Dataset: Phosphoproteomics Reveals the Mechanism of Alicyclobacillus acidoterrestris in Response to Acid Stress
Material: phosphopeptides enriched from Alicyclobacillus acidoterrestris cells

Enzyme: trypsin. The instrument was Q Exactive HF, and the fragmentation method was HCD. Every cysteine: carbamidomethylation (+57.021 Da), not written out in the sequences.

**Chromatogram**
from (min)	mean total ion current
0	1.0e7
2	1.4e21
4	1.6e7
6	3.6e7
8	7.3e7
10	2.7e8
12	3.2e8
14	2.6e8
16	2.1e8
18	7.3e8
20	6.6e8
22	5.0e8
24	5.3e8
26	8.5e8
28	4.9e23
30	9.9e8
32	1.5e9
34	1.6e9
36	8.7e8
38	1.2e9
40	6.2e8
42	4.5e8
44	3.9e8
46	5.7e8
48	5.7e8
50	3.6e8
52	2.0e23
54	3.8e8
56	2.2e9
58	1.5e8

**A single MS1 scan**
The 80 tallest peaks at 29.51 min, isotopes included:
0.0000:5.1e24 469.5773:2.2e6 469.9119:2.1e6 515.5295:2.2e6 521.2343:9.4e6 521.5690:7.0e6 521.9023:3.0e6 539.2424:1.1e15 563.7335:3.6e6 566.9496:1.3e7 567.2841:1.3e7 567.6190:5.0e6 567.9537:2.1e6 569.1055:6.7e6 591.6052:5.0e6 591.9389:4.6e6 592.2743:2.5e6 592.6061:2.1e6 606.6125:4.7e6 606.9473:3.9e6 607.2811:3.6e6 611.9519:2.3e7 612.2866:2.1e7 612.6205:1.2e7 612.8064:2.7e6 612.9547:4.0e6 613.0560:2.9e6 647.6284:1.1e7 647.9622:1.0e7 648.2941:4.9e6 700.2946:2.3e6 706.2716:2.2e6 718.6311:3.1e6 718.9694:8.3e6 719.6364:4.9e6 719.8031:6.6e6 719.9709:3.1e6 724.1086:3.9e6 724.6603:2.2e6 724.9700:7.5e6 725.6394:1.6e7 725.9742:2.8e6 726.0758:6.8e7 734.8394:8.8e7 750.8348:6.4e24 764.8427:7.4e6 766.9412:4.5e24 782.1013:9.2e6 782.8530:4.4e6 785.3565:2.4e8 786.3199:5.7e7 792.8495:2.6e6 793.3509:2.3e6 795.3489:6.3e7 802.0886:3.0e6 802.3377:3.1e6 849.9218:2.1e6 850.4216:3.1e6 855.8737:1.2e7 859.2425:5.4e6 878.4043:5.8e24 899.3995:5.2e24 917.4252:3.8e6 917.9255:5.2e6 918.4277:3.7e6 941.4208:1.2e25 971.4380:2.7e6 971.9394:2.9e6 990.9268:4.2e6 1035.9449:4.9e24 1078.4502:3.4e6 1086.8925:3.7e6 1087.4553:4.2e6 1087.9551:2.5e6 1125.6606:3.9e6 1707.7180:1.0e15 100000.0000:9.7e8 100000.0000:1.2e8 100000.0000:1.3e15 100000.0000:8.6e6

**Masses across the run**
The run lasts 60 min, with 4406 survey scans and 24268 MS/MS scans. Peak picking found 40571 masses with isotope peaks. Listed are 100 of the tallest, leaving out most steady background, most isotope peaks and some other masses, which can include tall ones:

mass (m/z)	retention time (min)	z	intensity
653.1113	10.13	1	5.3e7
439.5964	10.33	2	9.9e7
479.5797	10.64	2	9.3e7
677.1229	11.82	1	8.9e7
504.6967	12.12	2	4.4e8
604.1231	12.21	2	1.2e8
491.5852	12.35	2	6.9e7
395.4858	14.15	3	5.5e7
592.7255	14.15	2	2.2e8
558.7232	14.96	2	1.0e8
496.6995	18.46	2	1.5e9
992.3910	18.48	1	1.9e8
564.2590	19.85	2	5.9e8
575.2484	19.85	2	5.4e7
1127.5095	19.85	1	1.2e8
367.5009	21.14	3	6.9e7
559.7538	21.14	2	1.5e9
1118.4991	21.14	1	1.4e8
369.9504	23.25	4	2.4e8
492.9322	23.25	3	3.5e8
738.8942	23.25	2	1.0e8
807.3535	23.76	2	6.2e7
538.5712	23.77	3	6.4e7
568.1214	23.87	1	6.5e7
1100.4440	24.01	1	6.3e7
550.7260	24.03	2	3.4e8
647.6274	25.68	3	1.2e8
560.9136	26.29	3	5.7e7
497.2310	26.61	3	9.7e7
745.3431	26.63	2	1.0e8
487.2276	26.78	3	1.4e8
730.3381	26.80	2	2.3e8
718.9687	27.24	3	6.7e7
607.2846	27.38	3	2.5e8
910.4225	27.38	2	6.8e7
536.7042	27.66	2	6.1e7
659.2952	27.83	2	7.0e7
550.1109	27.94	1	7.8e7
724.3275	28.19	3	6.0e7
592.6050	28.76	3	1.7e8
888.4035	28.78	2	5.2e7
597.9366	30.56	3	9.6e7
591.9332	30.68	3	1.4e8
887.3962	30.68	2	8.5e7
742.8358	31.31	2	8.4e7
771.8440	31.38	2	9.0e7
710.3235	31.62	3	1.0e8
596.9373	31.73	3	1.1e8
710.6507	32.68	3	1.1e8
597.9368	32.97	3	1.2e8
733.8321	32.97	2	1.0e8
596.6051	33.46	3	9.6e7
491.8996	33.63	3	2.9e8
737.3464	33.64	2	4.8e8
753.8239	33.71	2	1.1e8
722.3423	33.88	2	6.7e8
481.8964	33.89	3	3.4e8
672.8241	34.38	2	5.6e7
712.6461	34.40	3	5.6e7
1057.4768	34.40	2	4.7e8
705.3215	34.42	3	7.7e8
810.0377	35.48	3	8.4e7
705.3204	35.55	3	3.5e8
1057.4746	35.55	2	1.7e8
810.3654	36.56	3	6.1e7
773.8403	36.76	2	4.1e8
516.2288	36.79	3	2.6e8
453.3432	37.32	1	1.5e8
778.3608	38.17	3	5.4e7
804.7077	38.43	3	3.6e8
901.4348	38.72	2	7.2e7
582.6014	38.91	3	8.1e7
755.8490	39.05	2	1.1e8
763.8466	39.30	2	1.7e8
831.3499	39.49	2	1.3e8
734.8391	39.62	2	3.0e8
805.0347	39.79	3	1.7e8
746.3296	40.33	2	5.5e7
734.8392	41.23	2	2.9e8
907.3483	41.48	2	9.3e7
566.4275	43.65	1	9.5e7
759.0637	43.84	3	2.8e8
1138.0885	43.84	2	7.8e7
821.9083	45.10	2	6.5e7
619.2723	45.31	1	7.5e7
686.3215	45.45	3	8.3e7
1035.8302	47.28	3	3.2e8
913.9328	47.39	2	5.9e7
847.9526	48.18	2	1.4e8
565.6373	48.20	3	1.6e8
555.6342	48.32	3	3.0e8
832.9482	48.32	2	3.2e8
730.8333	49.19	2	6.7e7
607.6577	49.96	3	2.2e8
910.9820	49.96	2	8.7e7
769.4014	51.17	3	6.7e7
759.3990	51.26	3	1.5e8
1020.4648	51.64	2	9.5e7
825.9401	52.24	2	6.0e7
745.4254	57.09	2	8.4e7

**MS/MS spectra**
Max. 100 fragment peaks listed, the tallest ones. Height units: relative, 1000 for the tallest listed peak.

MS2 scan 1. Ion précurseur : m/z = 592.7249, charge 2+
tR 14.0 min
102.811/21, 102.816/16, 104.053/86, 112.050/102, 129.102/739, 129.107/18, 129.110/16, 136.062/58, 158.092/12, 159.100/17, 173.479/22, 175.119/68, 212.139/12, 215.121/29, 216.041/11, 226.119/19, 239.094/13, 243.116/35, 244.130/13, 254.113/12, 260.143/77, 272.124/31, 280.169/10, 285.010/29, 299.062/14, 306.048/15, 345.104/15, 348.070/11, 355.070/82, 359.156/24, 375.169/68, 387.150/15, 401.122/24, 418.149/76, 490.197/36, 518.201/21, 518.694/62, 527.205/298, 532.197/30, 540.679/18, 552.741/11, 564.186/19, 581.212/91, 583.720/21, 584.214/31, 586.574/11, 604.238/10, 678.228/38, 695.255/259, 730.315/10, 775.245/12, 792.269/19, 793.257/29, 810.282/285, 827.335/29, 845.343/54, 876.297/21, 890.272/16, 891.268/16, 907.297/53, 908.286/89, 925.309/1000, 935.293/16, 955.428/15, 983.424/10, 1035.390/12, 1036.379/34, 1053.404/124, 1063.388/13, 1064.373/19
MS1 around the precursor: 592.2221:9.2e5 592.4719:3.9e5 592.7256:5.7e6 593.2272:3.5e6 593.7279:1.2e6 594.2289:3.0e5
Top candidate: MKDDNYY(ph)R, probability 99%
Ions assigned:
104.053	Imm-M
158.092	y1-NH3
175.119	y1
216.041	Imm-Y(ph)
243.116	b2-NH3
244.130	int(KD)
260.143	b2
345.104	int(DDN)
359.156	int(KDD)
375.169	b3
401.122	y2-NH3
418.149	y2
490.197	b4
518.201	y7-H2O++
518.694	y7-NH3++
527.205	y7++
564.186	y3-NH3
581.212	y3
583.720	p-H2O++
584.214	p-NH3++
604.238	b5
678.228	y4-NH3
695.255	y4
792.269	y5-H2O
793.257	y5-NH3
810.282	y5
907.297	y6-H2O
908.286	y6-NH3
925.309	y6
1035.390	y7-H2O
1036.379	y7-NH3
1053.404	y7

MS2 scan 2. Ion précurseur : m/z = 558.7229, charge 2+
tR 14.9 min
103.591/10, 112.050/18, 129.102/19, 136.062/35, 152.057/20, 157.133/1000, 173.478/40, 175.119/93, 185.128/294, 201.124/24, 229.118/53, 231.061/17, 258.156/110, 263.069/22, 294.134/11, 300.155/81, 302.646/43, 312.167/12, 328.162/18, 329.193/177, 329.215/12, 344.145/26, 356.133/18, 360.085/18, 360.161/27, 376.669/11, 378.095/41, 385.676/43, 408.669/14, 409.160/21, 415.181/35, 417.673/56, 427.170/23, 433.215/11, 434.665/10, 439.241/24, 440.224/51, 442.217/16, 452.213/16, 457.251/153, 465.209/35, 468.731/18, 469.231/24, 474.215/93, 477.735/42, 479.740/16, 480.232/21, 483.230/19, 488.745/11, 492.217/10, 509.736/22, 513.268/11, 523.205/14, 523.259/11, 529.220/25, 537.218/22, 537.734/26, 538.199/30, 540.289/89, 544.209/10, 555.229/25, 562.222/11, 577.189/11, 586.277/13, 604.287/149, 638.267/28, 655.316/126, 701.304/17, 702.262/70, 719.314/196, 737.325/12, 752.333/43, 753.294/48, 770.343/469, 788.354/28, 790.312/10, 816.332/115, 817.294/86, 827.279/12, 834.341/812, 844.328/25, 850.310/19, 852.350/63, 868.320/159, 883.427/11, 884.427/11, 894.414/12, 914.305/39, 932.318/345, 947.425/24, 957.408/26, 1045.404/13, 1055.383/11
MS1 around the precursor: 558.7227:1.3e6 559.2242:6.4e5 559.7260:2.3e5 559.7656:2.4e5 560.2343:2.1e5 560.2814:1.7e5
Top candidate: ALDDM(ox)QAT(ph)R, probability 99%
Ions assigned:
157.133	a2
175.119	y1
185.128	b2
201.124	int(LD-CO)
229.118	int(LD)
231.061	int(DD)
258.156	y2-H3PO4
263.069	int(DM(ox))
300.155	b3
302.646	y5-H3PO4++
329.193	y3-H3PO4
344.145	int(LDD)
356.133	y2
360.161	y6-H3PO4++
378.095	int(DDM(ox))
409.160	y3-H2O
415.181	b4
417.673	y7-H3PO4++
427.170	y3
457.251	y4-H3PO4
474.215	y8-H3PO4++
509.736	p-H3PO4++
523.205	y8++
537.218	y4-H2O
538.199	y4-NH3
544.209	b5-H2O
555.229	y4
562.222	b5
604.287	y5-H3PO4
638.267	y5-CH4SO
702.262	y5
719.314	y6-H3PO4
753.294	y6-CH4SO
817.294	y6
834.341	y7-H3PO4
868.320	y7-CH4SO
914.305	y7-H2O
932.318	y7
947.425	y8-H3PO4
1045.404	y8

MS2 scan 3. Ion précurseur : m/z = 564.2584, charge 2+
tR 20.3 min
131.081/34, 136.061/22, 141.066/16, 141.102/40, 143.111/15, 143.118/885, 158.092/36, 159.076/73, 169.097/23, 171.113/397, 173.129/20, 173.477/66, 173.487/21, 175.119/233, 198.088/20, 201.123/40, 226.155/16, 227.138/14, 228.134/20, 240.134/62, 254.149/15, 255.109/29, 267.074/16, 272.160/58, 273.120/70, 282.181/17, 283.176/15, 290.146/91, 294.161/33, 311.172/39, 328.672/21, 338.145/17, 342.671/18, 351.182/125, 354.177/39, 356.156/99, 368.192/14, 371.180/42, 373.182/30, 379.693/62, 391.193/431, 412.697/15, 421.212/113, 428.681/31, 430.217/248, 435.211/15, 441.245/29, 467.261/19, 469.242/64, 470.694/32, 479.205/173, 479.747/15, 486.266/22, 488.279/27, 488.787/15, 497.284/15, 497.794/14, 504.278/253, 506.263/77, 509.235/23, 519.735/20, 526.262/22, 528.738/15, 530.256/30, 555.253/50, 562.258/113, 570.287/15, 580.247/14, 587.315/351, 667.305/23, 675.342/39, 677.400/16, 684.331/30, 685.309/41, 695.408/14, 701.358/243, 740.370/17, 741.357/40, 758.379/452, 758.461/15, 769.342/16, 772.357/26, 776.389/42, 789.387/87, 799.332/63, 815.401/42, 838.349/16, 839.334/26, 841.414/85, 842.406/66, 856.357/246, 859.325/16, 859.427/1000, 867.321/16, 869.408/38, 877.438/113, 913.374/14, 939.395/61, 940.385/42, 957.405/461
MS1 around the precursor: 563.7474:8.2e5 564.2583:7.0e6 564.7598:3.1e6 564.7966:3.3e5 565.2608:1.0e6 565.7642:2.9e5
Top candidate: AVTGNT(ph)ITDR, probability 99%
Ions assigned:
131.081	int(TG-CO)
141.066	int(TG-H2O)
143.118	a2
158.092	y1-NH3
159.076	int(TG)
171.113	b2
173.129	int(VT-CO)
175.119	y1
201.123	int(VT)
254.149	b3-H2O
272.160	b3
273.120	y2-NH3
290.146	y2
294.161	y5-H3PO4++
311.172	b4-H2O
351.182	y6-H3PO4++
373.182	y3-H2O
379.693	y7-H3PO4++
391.193	y3
428.681	y7++
430.217	y8-H3PO4++
470.694	y8-NH3++
479.205	y8++
479.747	y9-H3PO4++
486.266	y4-H2O
504.278	y4
519.735	y9-H2O++
526.262	b6-H3PO4
528.738	y9++
555.253	p-H2O++
587.315	y5-H3PO4
701.358	y6-H3PO4
758.379	y7-H3PO4
799.332	y6
838.349	y7-H2O
839.334	y7-NH3
856.357	y7
859.427	y8-H3PO4
939.395	y8-H2O
940.385	y8-NH3
957.405	y8

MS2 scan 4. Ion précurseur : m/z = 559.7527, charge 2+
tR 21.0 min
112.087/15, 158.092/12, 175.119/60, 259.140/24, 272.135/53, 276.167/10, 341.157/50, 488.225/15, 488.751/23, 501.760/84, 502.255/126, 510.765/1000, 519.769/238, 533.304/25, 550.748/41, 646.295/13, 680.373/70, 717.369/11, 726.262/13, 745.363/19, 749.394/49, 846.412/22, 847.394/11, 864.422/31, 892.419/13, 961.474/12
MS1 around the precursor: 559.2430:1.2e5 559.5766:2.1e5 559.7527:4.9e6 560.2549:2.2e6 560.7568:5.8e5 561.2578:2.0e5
Top candidate: RDS(ph)FGTVTR, probability 99%
Ions assigned:
112.087	Imm-R-NH3
158.092	y1-NH3
175.119	y1
259.140	y2-NH3
272.135	b2
276.167	y2
341.157	b3-H3PO4
488.225	b4-H3PO4
510.765	p-H3PO4++
533.304	y5
550.748	p-H2O++
646.295	b6-H3PO4
680.373	y6
726.262	b6-H2O
745.363	b7-H3PO4
749.394	y7-H3PO4
846.412	b8-H3PO4
864.422	y8-H3PO4

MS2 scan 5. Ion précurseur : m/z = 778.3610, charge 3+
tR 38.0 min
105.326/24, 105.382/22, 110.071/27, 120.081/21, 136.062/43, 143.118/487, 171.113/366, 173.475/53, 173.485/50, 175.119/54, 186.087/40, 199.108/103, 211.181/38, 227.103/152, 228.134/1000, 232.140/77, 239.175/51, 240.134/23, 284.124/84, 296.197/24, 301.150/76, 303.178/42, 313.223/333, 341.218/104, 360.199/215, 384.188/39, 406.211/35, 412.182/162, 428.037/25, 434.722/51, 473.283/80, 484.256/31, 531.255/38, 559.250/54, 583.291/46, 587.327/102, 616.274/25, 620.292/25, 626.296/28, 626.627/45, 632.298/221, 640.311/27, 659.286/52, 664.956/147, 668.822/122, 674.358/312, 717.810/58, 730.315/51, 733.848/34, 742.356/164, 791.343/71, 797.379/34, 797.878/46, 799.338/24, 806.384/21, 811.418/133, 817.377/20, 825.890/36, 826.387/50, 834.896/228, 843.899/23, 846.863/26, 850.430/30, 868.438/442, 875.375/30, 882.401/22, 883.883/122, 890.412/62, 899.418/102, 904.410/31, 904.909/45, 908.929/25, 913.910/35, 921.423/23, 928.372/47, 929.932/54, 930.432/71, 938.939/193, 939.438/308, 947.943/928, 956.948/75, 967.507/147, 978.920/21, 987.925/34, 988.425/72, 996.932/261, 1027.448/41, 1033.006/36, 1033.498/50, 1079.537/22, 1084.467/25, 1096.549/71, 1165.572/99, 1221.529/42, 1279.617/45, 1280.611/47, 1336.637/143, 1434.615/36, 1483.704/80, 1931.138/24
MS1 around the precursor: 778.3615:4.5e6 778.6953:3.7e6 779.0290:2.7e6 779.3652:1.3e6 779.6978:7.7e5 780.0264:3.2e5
Top candidate: AVGLPEGQFGNS(ph)EVGHSNIGAGR, probability 99%
Ions assigned:
110.071	Imm-H
120.081	Imm-F
143.118	a2
171.113	b2
175.119	y1
186.087	int(GQ)
199.108	int(PE-CO)
227.103	int(PE)
228.134	b3
232.140	y2
284.124	int(PEG)
303.178	y3
313.223	a4
341.218	b4
360.199	y4
406.211	y8++
412.182	int(PEGQ)
434.722	y9++
473.283	y5
484.256	y10++
559.250	int(PEGQF)
583.291	y12-H3PO4++
587.327	y6
616.274	int(PEGQFG)
640.311	y13-H3PO4++
668.822	y14-H3PO4++
674.358	y7
717.810	y14++
742.356	y15-H3PO4++
791.343	y15++
806.384	y16-H3PO4++
811.418	y8
834.896	y17-H3PO4++
846.863	y16-NH3++
850.430	y9-H2O
868.438	y9
875.375	y17-NH3++
883.883	y17++
899.418	y18-H3PO4++
947.943	y19-H3PO4++
967.507	y10
978.920	b19-NH3++
987.925	y19-H2O++
988.425	y19-NH3++
996.932	y19++
1096.549	y11
1165.572	y12-H3PO4
1279.617	y13-H3PO4
1280.611	y13-H3PO4 isotope
1336.637	y14-H3PO4
1434.615	y14
1483.704	y15-H3PO4

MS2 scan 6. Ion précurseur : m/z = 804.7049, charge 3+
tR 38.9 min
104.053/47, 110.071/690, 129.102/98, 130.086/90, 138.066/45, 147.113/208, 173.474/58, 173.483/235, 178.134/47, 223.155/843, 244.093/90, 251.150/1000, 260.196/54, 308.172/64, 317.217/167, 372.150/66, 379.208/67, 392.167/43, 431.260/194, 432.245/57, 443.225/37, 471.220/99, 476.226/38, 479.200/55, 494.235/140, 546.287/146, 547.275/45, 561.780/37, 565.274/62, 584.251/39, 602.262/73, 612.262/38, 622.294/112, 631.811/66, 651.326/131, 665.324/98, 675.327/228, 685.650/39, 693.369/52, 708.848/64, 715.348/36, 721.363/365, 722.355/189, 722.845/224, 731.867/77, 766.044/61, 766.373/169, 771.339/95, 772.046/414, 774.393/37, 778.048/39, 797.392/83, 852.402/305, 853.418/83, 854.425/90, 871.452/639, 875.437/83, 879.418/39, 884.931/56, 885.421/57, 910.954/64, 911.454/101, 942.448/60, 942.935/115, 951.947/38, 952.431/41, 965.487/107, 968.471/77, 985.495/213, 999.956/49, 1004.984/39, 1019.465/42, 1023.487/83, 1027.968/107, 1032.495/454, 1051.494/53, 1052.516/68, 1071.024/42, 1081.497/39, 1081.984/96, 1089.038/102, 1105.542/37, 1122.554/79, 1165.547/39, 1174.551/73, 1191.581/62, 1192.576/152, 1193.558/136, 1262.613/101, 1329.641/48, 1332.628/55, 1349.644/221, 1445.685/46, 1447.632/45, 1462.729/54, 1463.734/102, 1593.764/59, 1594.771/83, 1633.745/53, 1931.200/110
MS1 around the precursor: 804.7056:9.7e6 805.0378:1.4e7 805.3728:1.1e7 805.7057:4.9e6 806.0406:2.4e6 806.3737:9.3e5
Top candidate: HLGADAGVMISAS(ph)HNPVEDNGIK, probability 98%
Ions assigned:
104.053	Imm-M
110.071	Imm-H
129.102	y1-H2O
130.086	y1-NH3
147.113	y1
223.155	a2
244.093	int(GAD)
251.150	b2
260.196	y2
308.172	b3
317.217	y3
379.208	b4
431.260	y4
476.226	b5-H2O
494.235	b5
546.287	y5
561.780	y10++
565.274	b6
612.262	int(PVEDNG)
622.294	b7
631.811	y12-H3PO4++
665.324	b14-H3PO4++
675.327	y6
693.369	a8
721.363	b8
731.867	y14-H3PO4++
771.339	b15++
772.046	p-H3PO4+++
774.393	y7
797.392	y15-H3PO4++
852.402	b9
854.425	y8-NH3
871.452	y8
875.437	y17-H3PO4++
884.931	b18-H3PO4++
910.954	y18-H3PO4++
911.454	y18-H3PO4++ isotope
965.487	b10
968.471	y9-NH3
985.495	y9
1027.968	b21-H3PO4++
1032.495	y21-H3PO4++
1052.516	b11
1089.038	y22-H3PO4++
1105.542	b12-H2O
1122.554	y10
1191.581	y11-H3PO4
1192.576	b13-H3PO4
1262.613	y12-H3PO4
1329.641	b14-H3PO4
1349.644	y13-H3PO4
1447.632	y13
1462.729	y14-H3PO4
1593.764	y15-H3PO4
1594.771	y15-H3PO4 isotope

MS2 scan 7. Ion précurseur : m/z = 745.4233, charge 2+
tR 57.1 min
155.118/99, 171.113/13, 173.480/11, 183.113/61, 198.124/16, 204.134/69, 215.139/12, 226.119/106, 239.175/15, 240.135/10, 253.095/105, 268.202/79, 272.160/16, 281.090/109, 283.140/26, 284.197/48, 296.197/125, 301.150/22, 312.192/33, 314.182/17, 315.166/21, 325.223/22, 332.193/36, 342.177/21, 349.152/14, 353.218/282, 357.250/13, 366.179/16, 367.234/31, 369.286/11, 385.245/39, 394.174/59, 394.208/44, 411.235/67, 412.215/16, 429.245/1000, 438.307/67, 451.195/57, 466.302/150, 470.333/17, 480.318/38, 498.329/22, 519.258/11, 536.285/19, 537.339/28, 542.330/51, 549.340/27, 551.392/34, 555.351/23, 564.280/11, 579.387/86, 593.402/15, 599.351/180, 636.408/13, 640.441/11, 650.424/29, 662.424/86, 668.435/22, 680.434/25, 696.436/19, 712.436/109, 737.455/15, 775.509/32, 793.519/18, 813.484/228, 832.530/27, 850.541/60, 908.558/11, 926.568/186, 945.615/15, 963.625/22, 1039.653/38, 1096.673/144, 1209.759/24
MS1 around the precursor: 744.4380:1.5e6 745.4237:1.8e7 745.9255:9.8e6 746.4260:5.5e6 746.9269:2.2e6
Top candidate: S(ph)ILGLLTLGIPQGK, probability 99%
Ions assigned:
171.113	int(LG)
183.113	b2-H3PO4
198.124	int(PQ-CO)
204.134	y2
215.139	int(LT)
226.119	int(PQ)
253.095	a2
272.160	int(TLG)
281.090	b2
283.140	int(PQG)
284.197	int(ILG)
296.197	b3-H3PO4
314.182	y3-H2O
315.166	y3-NH3
332.193	y3
353.218	b4-H3PO4
366.179	a3
385.245	int(GLLT)
394.174	b3
411.235	y4-H2O
412.215	y4-NH3
429.245	y4
451.195	b4
466.302	b5-H3PO4
536.285	a5
542.330	y5
564.280	b5
579.387	b6-H3PO4
599.351	y6
680.434	b7-H3PO4
696.436	p-H3PO4++
712.436	y7
793.519	b8-H3PO4
813.484	y8
850.541	b9-H3PO4
908.558	y9-H2O
926.568	y9
963.625	b10-H3PO4
1039.653	y10
1096.673	y11
1209.759	y12

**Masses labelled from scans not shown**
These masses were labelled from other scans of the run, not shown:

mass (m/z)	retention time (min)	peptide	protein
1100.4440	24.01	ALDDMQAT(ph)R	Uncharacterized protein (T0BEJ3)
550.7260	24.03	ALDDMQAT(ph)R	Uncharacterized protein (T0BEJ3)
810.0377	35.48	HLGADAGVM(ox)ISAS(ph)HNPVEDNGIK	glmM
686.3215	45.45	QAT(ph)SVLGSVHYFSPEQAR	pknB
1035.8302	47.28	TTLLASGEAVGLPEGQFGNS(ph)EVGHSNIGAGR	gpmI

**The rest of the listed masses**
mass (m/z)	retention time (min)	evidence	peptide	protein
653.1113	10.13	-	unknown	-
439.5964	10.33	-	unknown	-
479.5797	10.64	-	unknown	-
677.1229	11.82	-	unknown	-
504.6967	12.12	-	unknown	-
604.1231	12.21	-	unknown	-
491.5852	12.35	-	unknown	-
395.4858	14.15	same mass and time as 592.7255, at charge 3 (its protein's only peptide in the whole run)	MKDDNYY(ph)R	DUF1788 domain-containing protein (A0A9E6ZHA7) (rests on one peptide)
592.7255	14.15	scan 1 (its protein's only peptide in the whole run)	MKDDNYY(ph)R	DUF1788 domain-containing protein (A0A9E6ZHA7) (rests on one peptide)
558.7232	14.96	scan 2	ALDDM(ox)QAT(ph)R	Uncharacterized protein (T0BEJ3)
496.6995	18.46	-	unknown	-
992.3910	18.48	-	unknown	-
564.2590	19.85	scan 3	AVTGNT(ph)ITDR	pknB
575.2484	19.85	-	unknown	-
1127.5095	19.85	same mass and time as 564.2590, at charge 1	AVTGNT(ph)ITDR	pknB
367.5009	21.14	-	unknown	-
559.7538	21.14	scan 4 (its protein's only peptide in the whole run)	RDS(ph)FGTVTR	Glutamate dehydrogenase (A0A9E6ZUS2) (rests on one peptide)
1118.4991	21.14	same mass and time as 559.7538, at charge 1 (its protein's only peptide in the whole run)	RDS(ph)FGTVTR	Glutamate dehydrogenase (A0A9E6ZUS2) (rests on one peptide)
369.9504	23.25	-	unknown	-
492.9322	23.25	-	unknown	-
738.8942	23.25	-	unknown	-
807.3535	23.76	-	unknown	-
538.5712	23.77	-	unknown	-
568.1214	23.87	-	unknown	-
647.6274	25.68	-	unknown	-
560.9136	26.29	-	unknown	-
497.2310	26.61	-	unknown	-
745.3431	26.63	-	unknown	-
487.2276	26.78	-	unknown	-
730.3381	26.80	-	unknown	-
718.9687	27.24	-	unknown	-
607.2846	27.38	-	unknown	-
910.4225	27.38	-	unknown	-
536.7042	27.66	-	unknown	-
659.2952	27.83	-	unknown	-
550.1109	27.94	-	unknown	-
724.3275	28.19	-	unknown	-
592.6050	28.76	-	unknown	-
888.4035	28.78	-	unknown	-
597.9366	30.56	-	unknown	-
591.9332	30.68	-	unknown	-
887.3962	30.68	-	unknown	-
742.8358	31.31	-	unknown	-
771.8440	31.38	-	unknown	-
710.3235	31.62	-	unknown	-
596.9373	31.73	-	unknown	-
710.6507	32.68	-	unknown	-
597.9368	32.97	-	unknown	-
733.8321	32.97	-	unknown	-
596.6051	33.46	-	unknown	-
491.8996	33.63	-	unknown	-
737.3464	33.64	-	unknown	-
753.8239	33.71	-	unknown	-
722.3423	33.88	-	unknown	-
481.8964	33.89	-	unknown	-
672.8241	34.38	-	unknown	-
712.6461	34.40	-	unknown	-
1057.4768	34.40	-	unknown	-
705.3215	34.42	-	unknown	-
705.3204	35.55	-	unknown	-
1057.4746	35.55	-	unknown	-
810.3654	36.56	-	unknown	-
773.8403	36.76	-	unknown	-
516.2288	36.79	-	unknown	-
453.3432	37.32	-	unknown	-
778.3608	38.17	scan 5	AVGLPEGQFGNS(ph)EVGHSNIGAGR	gpmI
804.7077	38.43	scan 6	HLGADAGVMISAS(ph)HNPVEDNGIK	glmM
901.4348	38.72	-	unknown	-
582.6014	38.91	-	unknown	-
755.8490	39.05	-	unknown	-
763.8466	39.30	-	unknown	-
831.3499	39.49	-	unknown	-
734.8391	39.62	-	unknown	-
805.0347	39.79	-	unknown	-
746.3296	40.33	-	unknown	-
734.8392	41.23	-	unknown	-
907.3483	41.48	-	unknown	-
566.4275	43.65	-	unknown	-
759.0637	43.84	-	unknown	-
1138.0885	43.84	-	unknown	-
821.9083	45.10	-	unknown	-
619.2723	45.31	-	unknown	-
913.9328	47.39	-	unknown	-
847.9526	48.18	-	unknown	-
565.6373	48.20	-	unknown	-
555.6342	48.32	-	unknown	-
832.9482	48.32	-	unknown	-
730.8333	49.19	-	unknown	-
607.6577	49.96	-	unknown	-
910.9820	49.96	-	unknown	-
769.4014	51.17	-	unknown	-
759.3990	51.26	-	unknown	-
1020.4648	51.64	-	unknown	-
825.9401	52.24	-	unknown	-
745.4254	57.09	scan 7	S(ph)ILGLLTLGIPQGK	Phosphocarrier protein HPr (T0DTB2)

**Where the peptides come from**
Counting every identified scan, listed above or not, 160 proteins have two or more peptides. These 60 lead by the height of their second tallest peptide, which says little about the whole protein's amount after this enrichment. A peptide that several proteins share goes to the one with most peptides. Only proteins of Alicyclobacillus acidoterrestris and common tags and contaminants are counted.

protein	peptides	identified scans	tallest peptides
Serine/threonine-protein kinase PrkC (pknB, T0DQ25)	7	37	5.9e8 8.3e7 5.3e6
2,3-bisphosphoglycerate-independent phosphoglycerate mutase (gpmI, T0D0V9)	19	33	3.2e8 5.4e7 3.3e7
Pyridoxal 5'-phosphate synthase subunit PdxS (pdxS, T0CEH5)	7	15	2.9e7 2.8e7 2.8e6
Phosphocarrier protein HPr (K1I37_20260, T0DTB2)	3	7	8.4e7 2.8e7 0
Small ribosomal subunit protein uS8 (rpsH, T0BPB2)	5	7	9.6e6 8.8e6 3.8e6
Elongation factor Tu (tuf, T0D867)	30	56	9.5e6 8.5e6 7.5e6
Nucleoside diphosphate kinase (ndk, A0A9E6ZJF5)	6	19	2.6e7 8.0e6 4.1e6
Methyl-accepting chemotaxis protein (K1I37_16155, T0BDN8)	3	6	8.2e6 6.6e6 1.1e6
PTS system mannitol-specific EIICB component (K1I37_20545, T0CZM4)	3	14	2.3e7 5.5e6 5.3e5
Large ribosomal subunit protein uL14 (rplN, T0D825)	8	16	2.8e7 5.2e6 5.1e6
Uncharacterized protein (K1I37_21285, T0BTL8)	4	10	9.2e6 5.2e6 9.9e5
cysteine desulfurase (K1I37_09000, T0BT78)	3	6	1.9e7 5.1e6 7.4e5
Co-chaperonin GroES (groES, T0BUU2)	6	7	6.2e6 4.6e6 1.3e6
Large ribosomal subunit protein bL12 (rplL, T0BZS6)	4	11	7.5e6 3.8e6 1.9e6
ATP-dependent Clp protease proteolytic subunit (clpP, T0BU74)	3	6	3.3e6 3.3e6 1.0e6
Large ribosomal subunit protein uL22 (rplV, T0D2Q6)	6	12	4.3e6 3.2e6 3.1e6
Small ribosomal subunit protein uS5 (rpsE, T0D831)	9	13	6.5e6 3.1e6 2.7e6
Small ribosomal subunit protein uS2 (rpsB, T0D3P8)	7	9	8.1e6 3.0e6 2.0e6
Small ribosomal subunit protein uS9 (rpsI, T0D2S4)	3	7	6.1e6 2.9e6 1.4e6
Alpha-S1-casein (CSN1S1, P02662, Bos taurus), a common contaminant	4	7	4.6e7 2.5e6 6.7e5
Large ribosomal subunit protein bL21 (rplU, T0BY32)	4	4	3.0e6 2.4e6 2.3e6
Cysteine synthase (cysK, A0A9E6ZHN1)	7	9	1.1e7 2.3e6 8.6e5
Kynurenine formamidase (K1I37_19470, T0BS67)	4	9	1.3e7 2.3e6 8.2e5
Alkaline shock response membrane anchor protein AmaP (amaP, T0DC60)	2	4	8.2e6 2.3e6
Small ribosomal subunit protein uS3 (rpsC, T0BPA8)	11	16	4.2e6 2.2e6 2.0e6
Chaperonin GroEL (groL, T0BTI8)	12	13	2.5e6 2.0e6 1.4e6
succinate dehydrogenase (sdhA, T0BYA7)	5	14	3.3e6 1.9e6 1.2e6
Big-1 domain-containing protein (K1I37_02990, A0A9E6ZI39)	7	10	3.9e6 1.9e6 1.6e6
Transketolase (tkt, T0BI13)	8	14	2.7e6 1.8e6 1.1e6
Fructose-6-phosphate aldolase (fsa, T0DT74)	7	11	4.1e6 1.8e6 1.4e6
histidine kinase (K1I37_03725, T0BUN2)	3	3	2.2e6 1.8e6 0
Large ribosomal subunit protein uL3 (rplC, T0D820)	5	7	2.4e6 1.6e6 1.1e6
DUF262 domain-containing protein (K1I37_01985, T0BUJ6)	5	6	2.5e6 1.6e6 1.0e6
Transcriptional regulator CtsR (K1I37_01520, T0BZQ4)	4	5	4.7e6 1.6e6 6.4e5
Inosine-5'-monophosphate dehydrogenase (guaB, A0A9E6ZJ65)	3	5	1.9e6 1.6e6 7.0e5
tRNA uridine(34) hydroxylase (trhO, T0C7W9)	2	2	5.6e6 1.6e6
Elongation factor G (fusA, T0BZT0)	8	12	1.5e7 1.5e6 9.8e5
Elongation factor Ts (tsf, T0D959)	4	5	2.4e6 1.5e6 1.2e6
Acyl-CoA dehydrogenase family protein (K1I37_18430, T0CJG8)	3	3	2.3e6 1.5e6 3.8e5
DNA-directed RNA polymerase subunit alpha (rpoA, T0D886)	8	10	2.4e6 1.4e6 1.0e6
ATP-dependent Clp protease ATP-binding subunit (K1I37_01535, T0BPC5)	6	9	6.8e6 1.4e6 1.2e6
Adenosyl-hopene transferase HpnH (hpnH, A0A9E6ZJS2)	4	5	2.7e6 1.4e6 7.8e5
Large ribosomal subunit protein uL5 (rplE, A0A9E7D1B5)	4	4	1.5e6 1.4e6 1.4e6
Aconitate hydratase (acnA, T0CW23)	2	4	1.3e7 1.4e6
Global transcriptional regulator CodY (codY, T0C4N4)	4	5	4.7e6 1.3e6 0
ATP synthase subunit alpha (atpA, T0BNG2)	5	8	2.0e7 1.2e6 2.1e5
Cell division protein FtsZ (ftsZ, T0DPX5)	5	6	1.4e6 1.2e6 7.6e5
Translation initiation factor IF-3 (infC, A0A9E6ZS41)	2	5	1.9e6 1.2e6
Methyl-accepting chemotaxis protein (K1I37_00615, A0A9E7CR34)	2	4	3.3e6 1.2e6
Uracil phosphoribosyltransferase (upp, T0BXP3)	3	3	1.3e6 1.2e6 9.6e5
Protein-arginine kinase (mcsB, T0D2S9)	5	6	1.4e6 1.1e6 9.3e5
HAD family hydrolase (K1I37_21270, T0CWP6)	4	6	1.4e6 1.1e6 4.2e5
Enolase (eno, T0D603)	3	4	1.4e6 1.1e6 3.6e5
Dipeptide ABC transporter ATP-binding protein (K1I37_08295, T0D9T0)	2	3	1.7e6 1.1e6
Glyceraldehyde-3-phosphate dehydrogenase (gap, T0BM94)	6	7	1.7e6 1.0e6 9.8e5
ATP synthase subunit b (atpF, T0D758)	3	4	2.0e6 1.0e6 2.5e5
Phosphoglucosamine mutase (glmM, T0BYT8)	2	25	3.6e8 9.8e5
PilZ domain-containing protein (K1I37_18785, T0D9K6)	2	2	1.3e6 9.7e5
Translation initiation factor IF-2 (infB, T0BQC8)	7	8	1.9e6 9.2e5 7.6e5
Succinate--CoA ligase [ADP-forming] subunit alpha (sucD, T0C0Z3)	3	5	1.6e6 9.2e5 7.5e5